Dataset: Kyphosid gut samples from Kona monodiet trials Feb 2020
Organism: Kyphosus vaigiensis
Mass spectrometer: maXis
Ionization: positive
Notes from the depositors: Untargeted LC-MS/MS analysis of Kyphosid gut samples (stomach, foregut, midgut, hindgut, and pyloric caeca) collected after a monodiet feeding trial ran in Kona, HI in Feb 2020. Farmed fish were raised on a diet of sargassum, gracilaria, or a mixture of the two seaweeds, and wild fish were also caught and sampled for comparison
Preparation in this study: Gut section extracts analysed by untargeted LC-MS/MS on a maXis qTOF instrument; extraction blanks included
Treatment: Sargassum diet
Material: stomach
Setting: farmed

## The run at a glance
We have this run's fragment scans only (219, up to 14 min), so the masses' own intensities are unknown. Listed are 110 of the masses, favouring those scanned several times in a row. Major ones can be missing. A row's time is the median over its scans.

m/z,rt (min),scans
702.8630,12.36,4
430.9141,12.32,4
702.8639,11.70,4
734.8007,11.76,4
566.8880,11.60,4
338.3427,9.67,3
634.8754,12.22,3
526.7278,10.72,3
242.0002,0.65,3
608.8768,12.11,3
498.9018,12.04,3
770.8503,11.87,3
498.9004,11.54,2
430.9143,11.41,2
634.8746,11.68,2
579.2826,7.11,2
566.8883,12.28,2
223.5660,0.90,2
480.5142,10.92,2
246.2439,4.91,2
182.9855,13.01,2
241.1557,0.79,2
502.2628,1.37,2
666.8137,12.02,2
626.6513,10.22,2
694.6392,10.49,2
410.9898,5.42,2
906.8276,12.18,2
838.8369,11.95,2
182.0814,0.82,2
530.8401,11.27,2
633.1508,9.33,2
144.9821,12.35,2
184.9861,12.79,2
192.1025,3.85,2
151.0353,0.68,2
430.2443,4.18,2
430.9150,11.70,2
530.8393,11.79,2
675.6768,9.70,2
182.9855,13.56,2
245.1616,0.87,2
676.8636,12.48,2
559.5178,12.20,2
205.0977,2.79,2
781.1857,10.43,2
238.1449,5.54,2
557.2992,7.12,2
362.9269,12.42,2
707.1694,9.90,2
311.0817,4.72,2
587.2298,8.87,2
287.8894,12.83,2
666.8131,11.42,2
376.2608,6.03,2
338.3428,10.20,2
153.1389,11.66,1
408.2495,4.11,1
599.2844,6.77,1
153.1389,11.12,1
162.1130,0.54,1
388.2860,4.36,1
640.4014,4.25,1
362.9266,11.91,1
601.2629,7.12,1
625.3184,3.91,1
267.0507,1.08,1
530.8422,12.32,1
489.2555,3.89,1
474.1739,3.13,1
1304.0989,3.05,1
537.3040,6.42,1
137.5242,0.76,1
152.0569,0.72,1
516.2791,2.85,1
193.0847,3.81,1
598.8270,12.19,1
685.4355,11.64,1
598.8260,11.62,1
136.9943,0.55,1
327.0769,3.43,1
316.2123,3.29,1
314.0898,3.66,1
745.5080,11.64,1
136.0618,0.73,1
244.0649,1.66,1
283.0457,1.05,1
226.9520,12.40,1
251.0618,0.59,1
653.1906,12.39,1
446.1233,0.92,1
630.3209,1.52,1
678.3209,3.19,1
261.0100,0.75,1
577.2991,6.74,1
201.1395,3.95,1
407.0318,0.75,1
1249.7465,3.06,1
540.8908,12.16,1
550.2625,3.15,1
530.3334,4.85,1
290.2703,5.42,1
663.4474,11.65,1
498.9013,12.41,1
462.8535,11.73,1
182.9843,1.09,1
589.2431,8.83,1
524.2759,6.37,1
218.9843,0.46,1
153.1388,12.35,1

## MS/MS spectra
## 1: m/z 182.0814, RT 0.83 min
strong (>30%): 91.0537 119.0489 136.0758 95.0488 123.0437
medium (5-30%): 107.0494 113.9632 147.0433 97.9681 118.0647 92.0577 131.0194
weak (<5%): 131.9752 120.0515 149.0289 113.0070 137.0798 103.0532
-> [M+H]+ of Tyrosine (C9H11NO3); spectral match. c1cc(CC(N)C(=O)O)ccc1O.
Annotated peaks: 147.0433 C9H7O2+; 136.0758 C8H10NO+ tyrosine immonium; 123.0437 C7H7O2+; 119.0489 C8H7O+; 118.0647 C8H8N+; 107.0494 C7H7O+ hydroxybenzyl; 95.0488 C6H7O+; 91.0537 C7H7+ benzyl/tropylium

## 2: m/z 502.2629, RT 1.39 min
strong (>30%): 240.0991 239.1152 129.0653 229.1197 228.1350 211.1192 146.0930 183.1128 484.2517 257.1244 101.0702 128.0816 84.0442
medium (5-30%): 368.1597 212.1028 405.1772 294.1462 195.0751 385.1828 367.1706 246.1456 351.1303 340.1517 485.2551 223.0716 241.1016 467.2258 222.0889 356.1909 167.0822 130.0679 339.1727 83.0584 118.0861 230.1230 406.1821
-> Likely formula C20H35N7O8 ([M+H]+, ion C20H36N7O8+). Estimated probability 0.93.
Annotated peaks: 484.2517 C20H34N7O7+; 467.2258 C20H31N6O7+; 405.1772 C19H25N4O6+; 385.1828 C15H25N6O6+; 229.1197 C11H13N6+; 228.1350 C10H18N3O3+; 212.1028 C9H14N3O3+; 211.1192 C9H15N4O2+; 195.0751 C7H9N5O2+•; 183.1128 C9H15N2O2+; 167.0822 C8H11N2O2+; 146.0930 C5H12N3O2+; 129.0653 C5H9N2O2+; 128.0816 C5H10N3O+; 118.0861 C5H12NO2+; 101.0702 C4H9N2O+; 84.0442 C4H6NO+
Structure candidates for C20H35N7O8 [M+H]+, most likely first: CC(C)C(NC(=O)C(CCC(N)=O)NC(=O)C(CCC(N)=O)NC(=O)C(N)CCC(N)=O)C(=O)O (in silico) 0.17; other 0.83

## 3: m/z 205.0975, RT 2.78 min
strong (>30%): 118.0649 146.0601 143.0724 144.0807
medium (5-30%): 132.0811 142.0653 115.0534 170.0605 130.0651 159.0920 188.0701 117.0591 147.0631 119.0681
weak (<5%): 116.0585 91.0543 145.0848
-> Level 2: Tryptophan | C11H12N2O2 | [M+H]+ | NC(Cc1c[nH]c2ccccc12)C(=O)O.
Annotated peaks: 188.0701 C11H10NO2+; 170.0605 C11H8NO+; 159.0920 C10H11N2+ tryptophan immonium; 146.0601 C9H8NO+; 144.0807 C10H10N+; 143.0724 C10H9N+•; 142.0653 C10H8N+; 132.0811 C9H10N+; 130.0651 C9H8N+ indolylmethyl (quinolinium); 118.0649 C8H8N+; 115.0534 C9H7+; 91.0543 C7H7+

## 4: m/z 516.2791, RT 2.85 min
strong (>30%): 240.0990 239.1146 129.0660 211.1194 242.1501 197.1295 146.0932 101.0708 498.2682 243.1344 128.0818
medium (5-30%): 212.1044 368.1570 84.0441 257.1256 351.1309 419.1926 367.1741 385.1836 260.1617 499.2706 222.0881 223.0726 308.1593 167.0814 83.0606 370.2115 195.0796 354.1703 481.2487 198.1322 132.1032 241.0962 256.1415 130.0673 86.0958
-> Likely formula C21H37N7O8 ([M+H]+, ion C21H38N7O8+). Estimated probability 0.98.
Annotated peaks: 498.2682 C21H36N7O7+; 419.1926 C20H27N4O6+; 368.1570 C15H22N5O6+; 351.1309 C17H21NO7+•; 242.1501 C11H20N3O3+; 241.0962 C14H13N2O2+; 239.1146 C10H15N4O3+; 222.0881 C10H12N3O3+; 212.1044 C11H16O4+•; 211.1194 C9H15N4O2+; 197.1295 C10H17N2O2+; 195.0796 C14H11O+; 167.0814 C8H11N2O2+; 146.0932 C5H12N3O2+; 129.0660 C5H9N2O2+; 128.0818 C5H10N3O+; 101.0708 C4H9N2O+; 86.0958 C5H12N+; 84.0441 C4H6NO+; 83.0606 C4H7N2+
Structure candidates for C21H37N7O8 [M+H]+, most likely first: CC(C)CC(NC(=O)C(CCC(N)=O)NC(=O)C(CCC(N)=O)NC(=O)C(N)CCC(N)=O)C(=O)O (in silico) 0.07; CCC(C)C(NC(=O)C(CCC(N)=O)NC(=O)C(CCC(N)=O)NC(=O)C(N)CCC(N)=O)C(=O)O (in silico) 0.05; other 0.88

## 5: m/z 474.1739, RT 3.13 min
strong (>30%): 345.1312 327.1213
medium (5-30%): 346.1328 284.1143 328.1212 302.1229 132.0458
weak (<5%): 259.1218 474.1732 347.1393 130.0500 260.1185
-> Likely Folinic acid, Nc1nc(=O)c2c([nH]1)NCC(CNc1ccc(C(=O)NC(CCC(=O)O)C(=O)O)cc1)N2C=O (C20H23N7O7, [M+H]+). Estimated probability 0.75. Class: Carboxylic acids and derivatives.
Annotated peaks: 474.1732 C20H24N7O7+ precursor; 345.1312 C15H17N6O4+; 328.1212 C19H14N5O+; 302.1229 C13H20NO7+
Structure candidates for C20H23N7O7 [M+H]+, most likely first: Folinic acid, Nc1nc(=O)c2c([nH]1)NCC(CNc1ccc(C(=O)NC(CCC(=O)O)C(=O)O)cc1)N2C=O 0.75; CN1C(=O)c2nc(N)nc(=O)n2CC1CNc1ccc(C(=O)NC(CCC(=O)O)C(=O)O)cc1 0.05; 10-Formyltetrahydrofolate, Nc1nc2c(c(=O)[nH]1)NC(CN(C=O)c1ccc(C(=O)NC(CCC(=O)O)C(=O)O)cc1)CN2 0.03; other 0.17

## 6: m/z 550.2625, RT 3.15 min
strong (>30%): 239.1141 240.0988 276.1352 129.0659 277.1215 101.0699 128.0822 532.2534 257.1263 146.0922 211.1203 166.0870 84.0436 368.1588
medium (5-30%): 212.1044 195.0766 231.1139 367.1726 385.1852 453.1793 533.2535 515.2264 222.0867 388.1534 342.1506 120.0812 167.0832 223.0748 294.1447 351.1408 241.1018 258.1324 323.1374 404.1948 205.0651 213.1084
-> Likely formula C24H35N7O8 ([M+H]+, ion C24H36N7O8+). Estimated probability 0.99.
Annotated peaks: 532.2534 C24H34N7O7+; 515.2264 C24H31N6O7+; 453.1793 C23H25N4O6+; 367.1726 C15H23N6O5+; 351.1408 C14H19N6O5+; 277.1215 C19H17O2+; 276.1352 C14H18N3O3+; 239.1141 C10H15N4O3+; 231.1139 C13H15N2O2+; 223.0748 C15H11O2+; 222.0867 C10H12N3O3+; 212.1044 C11H16O4+•; 211.1203 C11H17NO3+•; 205.0651 C15H9O+; 195.0766 C9H11N2O3+; 166.0870 C9H12NO2+; 146.0922 C5H12N3O2+; 129.0659 C5H9N2O2+; 128.0822 C5H10N3O+; 120.0812 C8H10N+; 84.0436 C4H6NO+
Structure candidates for C24H35N7O8 [M+H]+, most likely first: NC(=O)CCC(N)C(=O)NC(CCC(N)=O)C(=O)NC(CCC(N)=O)C(=O)NC(Cc1ccccc1)C(=O)O (in silico) 0.17; CC(NC(=O)CN)C(=O)NC(CCC(N)=O)C(=O)NC(CCC(N)=O)C(=O)NC(Cc1ccccc1)C(=O)O (in silico) 0.03; other 0.80

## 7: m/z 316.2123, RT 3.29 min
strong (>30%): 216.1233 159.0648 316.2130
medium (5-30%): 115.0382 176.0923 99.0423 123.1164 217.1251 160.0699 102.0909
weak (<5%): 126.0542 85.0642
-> Tentatively COC(=O)CCC(=O)OCCN1C(C)(C)CC(O)CC1(C)C (C16H29NO5, [M+H]+). Estimated probability 0.64.
Annotated peaks: 316.2130 C16H30NO5+ precursor; 216.1233 C10H18NO4+; 176.0923 C7H14NO4+; 159.0648 C7H11O4+; 126.0542 C6H8NO2+; 123.1164 C9H15+; 115.0382 C5H7O3+; 102.0909 C5H12NO+
Structure candidates for C16H29NO5 [M+H]+, most likely first: COC(=O)CCC(=O)OCCN1C(C)(C)CC(O)CC1(C)C 0.64; C=C(CC(=O)OC)OOCCN1C(C)(C)CC(O)CC1(C)C 0.06; COC(=O)CCC(=O)OCCN1C(C)(C)CCC(O)C1(C)C 0.03; other 0.27

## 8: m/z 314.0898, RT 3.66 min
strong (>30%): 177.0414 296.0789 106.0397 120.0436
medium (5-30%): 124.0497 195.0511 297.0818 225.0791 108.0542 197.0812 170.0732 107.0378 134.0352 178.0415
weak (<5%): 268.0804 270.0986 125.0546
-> Likely 4-[(2,4-dioxo-1H-pteridin-6-yl)methylamino]benzoic acid, O=C(O)c1ccc(NCc2cnc3[nH]c(=O)[nH]c(=O)c3n2)cc1 (C14H11N5O4, [M+H]+). Estimated probability 0.75. Class: Pteridines and derivatives.
Annotated peaks: 296.0789 C14H10N5O3+; 270.0986 C13H12N5O2+; 197.0812 C11H9N4+; 195.0511 C7H7N4O3+; 177.0414 C7H5N4O2+; 134.0352 C6H4N3O+; 124.0497 C5H6N3O+; 120.0436 C7H6NO+; 106.0397 C5H4N3+
Structure candidates for C14H11N5O4 [M+H]+, most likely first: 4-[(2,4-dioxo-1H-pteridin-6-yl)methylamino]benzoic acid, O=C(O)c1ccc(NCc2cnc3[nH]c(=O)[nH]c(=O)c3n2)cc1 0.75; other 0.25

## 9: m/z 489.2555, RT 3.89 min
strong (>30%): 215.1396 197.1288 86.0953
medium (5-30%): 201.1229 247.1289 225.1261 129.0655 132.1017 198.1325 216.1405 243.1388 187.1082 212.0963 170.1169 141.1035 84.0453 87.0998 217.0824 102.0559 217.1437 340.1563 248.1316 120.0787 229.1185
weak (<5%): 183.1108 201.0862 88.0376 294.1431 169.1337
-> Likely formula C21H36N4O9 ([M+H]+, ion C21H37N4O9+). Estimated probability 0.98. Class: Polypeptides.
Annotated peaks: 340.1563 C20H22NO4+; 247.1289 C10H19N2O5+; 243.1388 C16H19O2+; 229.1185 C10H17N2O4+; 225.1261 C14H15N3+•; 217.0824 C8H13N2O5+; 215.1396 C10H19N2O3+; 201.1229 C9H17N2O3+; 201.0862 C8H13N2O4+; 197.1288 C10H17N2O2+; 187.1082 C8H15N2O3+; 170.1169 C9H16NO2+; 169.1337 C9H17N2O+; 132.1017 C6H14NO2+; 129.0655 C5H9N2O2+; 102.0559 C4H8NO2+; 84.0453 C4H6NO+

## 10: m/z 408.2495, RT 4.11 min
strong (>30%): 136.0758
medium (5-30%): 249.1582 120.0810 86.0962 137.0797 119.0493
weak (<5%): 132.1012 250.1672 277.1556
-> Tentatively Tyr-Leu-Ile, CCC(C)C(NC(=O)C(CC(C)C)NC(=O)C(N)Cc1ccc(O)cc1)C(=O)O or a related isomer (C21H33N3O5, [M+H]+). Estimated probability 0.52.
Annotated peaks: 136.0758 C8H10NO+; 120.0810 C8H10N+; 119.0493 C8H7O+; 86.0962 C5H12N+
Structure candidates for C21H33N3O5 [M+H]+, most likely first: Tyr-Leu-Leu, CC(C)CC(NC(=O)C(CC(C)C)NC(=O)C(N)Cc1ccc(O)cc1)C(=O)O 0.04; Tyr-Leu-Ile, CCC(C)C(NC(=O)C(CC(C)C)NC(=O)C(N)Cc1ccc(O)cc1)C(=O)O 0.04; Neurotensin 11-13, CCC(C)C(NC(=O)C(N)Cc1ccc(O)cc1)C(=O)NC(CC(C)C)C(=O)O 0.03; Leu-Tyr-Ile, CCC(C)C(NC(=O)C(Cc1ccc(O)cc1)NC(=O)C(N)CC(C)C)C(=O)O 0.03; other 0.86

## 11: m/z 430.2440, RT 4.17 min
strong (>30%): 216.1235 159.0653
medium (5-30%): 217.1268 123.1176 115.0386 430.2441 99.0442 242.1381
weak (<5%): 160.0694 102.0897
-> Likely COC(=O)CCC(=O)OCCN1C(C)(C)CC(OC(=O)CCC(=O)OC)CC1(C)C (C21H35NO8, [M+H]+). Estimated probability 0.78.
Annotated peaks: 430.2441 C21H36NO8+ precursor; 242.1381 C12H20NO4+; 216.1235 C10H18NO4+; 159.0653 C7H11O4+; 123.1176 C9H15+; 115.0386 C5H7O3+; 99.0442 C5H7O2+
Structure candidates for C21H35NO8 [M+H]+, most likely first: COC(=O)CCC(=O)OCCN1C(C)(C)CC(OC(=O)CCC(=O)OC)CC1(C)C 0.78; other 0.22

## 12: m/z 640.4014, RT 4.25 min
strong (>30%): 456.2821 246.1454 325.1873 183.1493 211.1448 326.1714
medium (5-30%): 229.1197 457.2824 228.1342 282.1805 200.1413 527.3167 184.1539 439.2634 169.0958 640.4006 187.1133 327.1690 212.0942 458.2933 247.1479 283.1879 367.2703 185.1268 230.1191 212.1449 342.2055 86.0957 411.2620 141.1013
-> Likely formula C30H53N7O8 ([M+H]+, ion C30H54N7O8+). Estimated probability 0.97.
Annotated peaks: 640.4006 C30H54N7O8+ precursor; 527.3167 C24H43N6O7+; 458.2933 C16H40N7O8+; 456.2821 C21H38N5O6+; 282.1805 C14H24N3O3+; 229.1197 C11H13N6+; 228.1342 C10H18N3O3+; 211.1448 C11H19N2O2+; 183.1493 C10H19N2O+; 86.0957 C5H12N+

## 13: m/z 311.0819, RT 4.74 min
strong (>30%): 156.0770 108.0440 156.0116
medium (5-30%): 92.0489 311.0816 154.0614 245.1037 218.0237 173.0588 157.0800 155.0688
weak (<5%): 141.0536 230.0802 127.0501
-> Likely Sulfadimethoxine, COc1cc(NS(=O)(=O)c2ccc(N)cc2)nc(OC)n1 (C12H14N4O4S, [M+H]+). Estimated probability 0.79.
Annotated peaks: 311.0816 C12H15N4O4S+ precursor; 245.1037 C12H13N4O2+; 218.0237 C6H8N3O4S+; 156.0770 C6H10N3O2+; 156.0116 C6H6NO2S+; 154.0614 C6H8N3O2+; 108.0440 C6H6NO+; 92.0489 C6H6N+
Structure candidates for C12H14N4O4S [M+H]+, most likely first: Sulfadimethoxine, COc1cc(NS(=O)(=O)c2ccc(N)cc2)nc(OC)n1 0.79; sulphamoprine, COc1cc(OC)nc(NS(=O)(=O)c2ccc(N)cc2)n1 0.09; Sulfadoxine, COc1ncnc(NS(=O)(=O)c2ccc(N)cc2)c1OC 0.05; other 0.07

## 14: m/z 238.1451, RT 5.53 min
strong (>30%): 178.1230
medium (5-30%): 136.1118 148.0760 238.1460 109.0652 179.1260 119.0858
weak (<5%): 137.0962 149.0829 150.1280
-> Likely formula C13H19NO3 ([M+H]+, ion C13H20NO3+). Estimated probability 0.86.
Annotated peaks: 238.1460 C13H20NO3+ precursor; 178.1230 C11H16NO+; 148.0760 C9H10NO+; 136.1118 C9H14N+; 119.0858 C9H11+; 109.0652 C7H9O+

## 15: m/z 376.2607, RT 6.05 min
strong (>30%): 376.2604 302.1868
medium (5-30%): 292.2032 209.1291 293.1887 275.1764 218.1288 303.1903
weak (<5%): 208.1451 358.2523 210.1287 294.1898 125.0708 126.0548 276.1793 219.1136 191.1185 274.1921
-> Likely CC(C)(C)C(=O)Nc1cc(NC(=O)C(C)(C)C)cc(NC(=O)C(C)(C)C)c1 (C21H33N3O3, [M+H]+). Estimated probability 0.71.
Annotated peaks: 376.2604 C21H34N3O3+ precursor; 302.1868 C17H24N3O2+; 275.1764 C16H23N2O2+; 274.1921 C16H24N3O+; 219.1136 C12H15N2O2+; 218.1288 C12H16N3O+; 209.1291 C11H17N2O2+; 208.1451 C11H18N3O+; 191.1185 C11H15N2O+; 126.0548 C6H8NO2+; 125.0708 C6H9N2O+
Structure candidates for C21H33N3O3 [M+H]+, most likely first: CC(C)(C)C(=O)Nc1cc(NC(=O)C(C)(C)C)cc(NC(=O)C(C)(C)C)c1 0.71; other 0.29

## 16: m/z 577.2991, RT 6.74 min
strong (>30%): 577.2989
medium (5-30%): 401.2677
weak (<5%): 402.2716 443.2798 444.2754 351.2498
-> Likely formula C29H46O10 ([M+Na]+, ion C29H46NaO10+). Estimated probability 0.78.
Annotated peaks: 577.2989 C29H46NaO10+ precursor; 443.2798 C27H39O5+; 351.2498 C19H36NaO4+

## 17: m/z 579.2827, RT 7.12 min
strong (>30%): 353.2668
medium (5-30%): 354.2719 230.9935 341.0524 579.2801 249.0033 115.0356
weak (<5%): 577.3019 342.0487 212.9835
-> Probably SQMG 16:0, C25H48O11S, as [M+Na]+. Estimated probability 0.75.

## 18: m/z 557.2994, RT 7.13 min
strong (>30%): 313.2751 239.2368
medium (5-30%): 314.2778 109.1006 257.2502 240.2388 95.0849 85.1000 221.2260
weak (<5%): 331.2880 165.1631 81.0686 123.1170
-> Elutes with scan 17, and together they fit one molecule, C25H48O11S, as [M+Na]+ there and [M+H]+ here. A weak lead: SQMG 16:0, C25H48O11S, [M+H]+. Estimated probability 0.66.
Annotated peaks: 313.2751 C19H37O3+; 239.2368 C16H31O+; 221.2260 C16H29+; 165.1631 C12H21+; 109.1006 C8H13+; 95.0849 C7H11+

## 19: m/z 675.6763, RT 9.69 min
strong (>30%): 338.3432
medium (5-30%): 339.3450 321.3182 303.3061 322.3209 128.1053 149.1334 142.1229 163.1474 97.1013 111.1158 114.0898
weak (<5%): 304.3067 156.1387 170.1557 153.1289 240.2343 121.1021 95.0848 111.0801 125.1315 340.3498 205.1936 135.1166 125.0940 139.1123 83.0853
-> A weak lead: FA 22:1 amide, C22H43NO, [2M+H]+. This ion alone may not settle the call. Estimated probability 0.88.
Annotated peaks: 338.3432 C22H44NO+; 303.3061 C22H39+; 163.1474 C12H19+; 156.1387 C9H18NO+; 149.1334 C11H17+; 142.1229 C8H16NO+; 97.1013 C7H13+

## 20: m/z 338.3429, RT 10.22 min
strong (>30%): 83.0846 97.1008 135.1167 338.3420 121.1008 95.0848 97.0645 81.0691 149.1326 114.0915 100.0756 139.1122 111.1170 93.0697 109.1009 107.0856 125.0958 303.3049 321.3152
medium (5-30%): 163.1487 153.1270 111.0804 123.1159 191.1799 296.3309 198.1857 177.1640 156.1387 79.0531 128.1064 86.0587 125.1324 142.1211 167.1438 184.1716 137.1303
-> Likely formula C22H43NO ([M+H]+, ion C22H44NO+). Estimated probability 0.97.
Annotated peaks: 338.3420 C22H44NO+ precursor; 321.3152 C22H41O+; 303.3049 C22H39+; 296.3309 C20H42N+; 198.1857 C12H24NO+; 177.1640 C13H21+; 167.1438 C11H19O+; 163.1487 C12H19+; 156.1387 C9H18NO+; 153.1270 C10H17O+; 149.1326 C11H17+; 139.1122 C9H15O+; 135.1167 C10H15+; 128.1064 C7H14NO+; 125.1324 C9H17+; 125.0958 C8H13O+; 123.1159 C9H15+; 121.1008 C9H13+; 114.0915 C6H12NO+; 111.1170 C8H15+; 111.0804 C7H11O+; 109.1009 C8H13+; 107.0856 C8H11+; 100.0756 C5H10NO+; 97.1008 C7H13+; 97.0645 C6H9O+; 95.0848 C7H11+; 93.0697 C7H9+; 83.0846 C6H11+; 81.0691 C6H9+

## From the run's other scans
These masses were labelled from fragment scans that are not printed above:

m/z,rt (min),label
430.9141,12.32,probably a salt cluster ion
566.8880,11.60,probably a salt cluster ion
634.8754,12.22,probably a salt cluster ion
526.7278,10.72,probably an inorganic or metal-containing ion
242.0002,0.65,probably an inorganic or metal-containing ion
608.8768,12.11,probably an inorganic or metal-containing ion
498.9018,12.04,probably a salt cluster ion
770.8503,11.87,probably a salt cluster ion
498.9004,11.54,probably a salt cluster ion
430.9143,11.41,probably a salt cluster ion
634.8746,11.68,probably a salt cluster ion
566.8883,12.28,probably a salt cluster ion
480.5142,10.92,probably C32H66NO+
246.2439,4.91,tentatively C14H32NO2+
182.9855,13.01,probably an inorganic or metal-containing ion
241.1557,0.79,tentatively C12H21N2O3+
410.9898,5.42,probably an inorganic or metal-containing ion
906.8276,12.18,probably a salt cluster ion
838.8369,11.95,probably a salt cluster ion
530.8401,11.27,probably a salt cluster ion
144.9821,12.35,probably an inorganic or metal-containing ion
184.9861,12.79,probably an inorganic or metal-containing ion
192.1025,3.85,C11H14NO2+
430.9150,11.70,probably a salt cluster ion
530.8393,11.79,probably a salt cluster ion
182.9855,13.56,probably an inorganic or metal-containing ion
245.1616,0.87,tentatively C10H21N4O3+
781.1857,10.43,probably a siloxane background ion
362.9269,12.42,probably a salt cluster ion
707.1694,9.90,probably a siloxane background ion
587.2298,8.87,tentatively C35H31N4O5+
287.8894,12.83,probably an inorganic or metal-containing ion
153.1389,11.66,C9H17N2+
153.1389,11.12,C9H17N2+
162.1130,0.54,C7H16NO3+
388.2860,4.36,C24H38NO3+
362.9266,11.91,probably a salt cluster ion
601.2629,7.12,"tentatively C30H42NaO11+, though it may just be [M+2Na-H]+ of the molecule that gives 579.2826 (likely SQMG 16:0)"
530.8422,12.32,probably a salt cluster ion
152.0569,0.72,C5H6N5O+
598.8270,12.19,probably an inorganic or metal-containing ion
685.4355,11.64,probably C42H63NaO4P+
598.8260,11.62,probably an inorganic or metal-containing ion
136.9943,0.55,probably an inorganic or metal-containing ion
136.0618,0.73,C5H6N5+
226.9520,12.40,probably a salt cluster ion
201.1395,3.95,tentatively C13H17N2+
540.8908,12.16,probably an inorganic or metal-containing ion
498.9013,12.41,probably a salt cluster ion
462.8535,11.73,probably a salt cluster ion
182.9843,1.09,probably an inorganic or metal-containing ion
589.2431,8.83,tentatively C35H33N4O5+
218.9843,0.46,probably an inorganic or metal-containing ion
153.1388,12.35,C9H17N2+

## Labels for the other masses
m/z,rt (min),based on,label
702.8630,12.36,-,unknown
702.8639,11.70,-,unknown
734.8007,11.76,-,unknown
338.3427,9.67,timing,"probably [M+H]+ of the molecule that gives 675.6768 (tentatively FA 22:1 amide), usually a lab contaminant"
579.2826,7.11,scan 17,"likely SQMG 16:0, C25H48O11S [M+Na]+"
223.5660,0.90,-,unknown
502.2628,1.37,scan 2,probably C20H35N7O8 [M+H]+
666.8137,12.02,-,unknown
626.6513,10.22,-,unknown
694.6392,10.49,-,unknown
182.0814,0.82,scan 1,"putatively Tyrosine, C9H11NO3 [M+H]+"
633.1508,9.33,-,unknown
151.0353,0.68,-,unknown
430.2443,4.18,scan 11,"likely COC(=O)CCC(=O)OCCN1C(C)(C)CC(OC(=O)CCC(=O)OC)CC1(C)C, C21H35NO8 [M+H]+, usually a lab contaminant"
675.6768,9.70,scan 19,"tentatively FA 22:1 amide, C22H43NO [2M+H]+, usually a lab contaminant"
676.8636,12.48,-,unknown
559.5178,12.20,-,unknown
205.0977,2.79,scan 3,"putatively Tryptophan, C11H12N2O2 [M+H]+"
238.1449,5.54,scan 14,probably C13H19NO3 [M+H]+
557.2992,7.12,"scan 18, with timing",probably [M+H]+ of the molecule that gives 579.2826 (likely SQMG 16:0)
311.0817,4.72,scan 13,"likely Sulfadimethoxine, C12H14N4O4S [M+H]+, often an added standard"
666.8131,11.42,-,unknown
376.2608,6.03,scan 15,"likely CC(C)(C)C(=O)Nc1cc(NC(=O)C(C)(C)C)cc(NC(=O)C(C)(C)C)c1, C21H33N3O3 [M+H]+, usually a lab contaminant"
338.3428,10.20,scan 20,probably C22H43NO [M+H]+
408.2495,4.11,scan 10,"tentatively Tyr-Leu-Ile or an isomer, C21H33N3O5 [M+H]+"
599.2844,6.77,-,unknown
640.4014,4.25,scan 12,probably C30H53N7O8 [M+H]+
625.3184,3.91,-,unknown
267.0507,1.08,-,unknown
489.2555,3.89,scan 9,probably C21H36N4O9 [M+H]+
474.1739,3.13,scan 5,"likely Folinic acid, C20H23N7O7 [M+H]+"
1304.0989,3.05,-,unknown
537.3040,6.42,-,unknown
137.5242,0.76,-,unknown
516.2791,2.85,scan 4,probably C21H37N7O8 [M+H]+
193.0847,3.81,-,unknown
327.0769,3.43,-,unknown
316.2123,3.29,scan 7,"tentatively COC(=O)CCC(=O)OCCN1C(C)(C)CC(O)CC1(C)C, C16H29NO5 [M+H]+, usually a lab contaminant"
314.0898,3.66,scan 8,"likely 4-[(2,4-dioxo-1H-pteridin-6-yl)methylamino]benzoic acid, C14H11N5O4 [M+H]+"
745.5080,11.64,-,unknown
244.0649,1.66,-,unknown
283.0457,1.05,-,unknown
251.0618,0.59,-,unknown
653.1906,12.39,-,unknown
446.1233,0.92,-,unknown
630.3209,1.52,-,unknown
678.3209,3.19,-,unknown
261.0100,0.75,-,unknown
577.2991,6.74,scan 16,probably C29H46O10 [M+Na]+
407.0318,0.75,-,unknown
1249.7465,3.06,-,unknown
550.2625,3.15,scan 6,probably C24H35N7O8 [M+H]+
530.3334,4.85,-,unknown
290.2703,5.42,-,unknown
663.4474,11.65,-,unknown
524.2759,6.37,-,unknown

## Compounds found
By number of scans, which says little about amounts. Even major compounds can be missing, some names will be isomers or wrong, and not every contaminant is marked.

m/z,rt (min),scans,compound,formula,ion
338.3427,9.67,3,"tentatively FA 22:1 amide, usually a lab contaminant",C22H43NO,probably [M+H]+
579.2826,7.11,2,likely SQMG 16:0,C25H48O11S,[M+Na]+
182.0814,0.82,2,putatively Tyrosine,C9H11NO3,[M+H]+
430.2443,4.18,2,"likely COC(=O)CCC(=O)OCCN1C(C)(C)CC(OC(=O)CCC(=O)OC)CC1(C)C, usually a lab contaminant",C21H35NO8,[M+H]+
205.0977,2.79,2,putatively Tryptophan,C11H12N2O2,[M+H]+
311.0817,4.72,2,"likely Sulfadimethoxine, often an added standard",C12H14N4O4S,[M+H]+
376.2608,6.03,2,"likely CC(C)(C)C(=O)Nc1cc(NC(=O)C(C)(C)C)cc(NC(=O)C(C)(C)C)c1, usually a lab contaminant",C21H33N3O3,[M+H]+
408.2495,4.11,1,tentatively Tyr-Leu-Ile or an isomer,C21H33N3O5,[M+H]+
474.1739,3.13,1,likely Folinic acid,C20H23N7O7,[M+H]+
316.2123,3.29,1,"tentatively COC(=O)CCC(=O)OCCN1C(C)(C)CC(O)CC1(C)C, usually a lab contaminant",C16H29NO5,[M+H]+
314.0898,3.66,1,"likely 4-[(2,4-dioxo-1H-pteridin-6-yl)methylamino]benzoic acid",C14H11N5O4,[M+H]+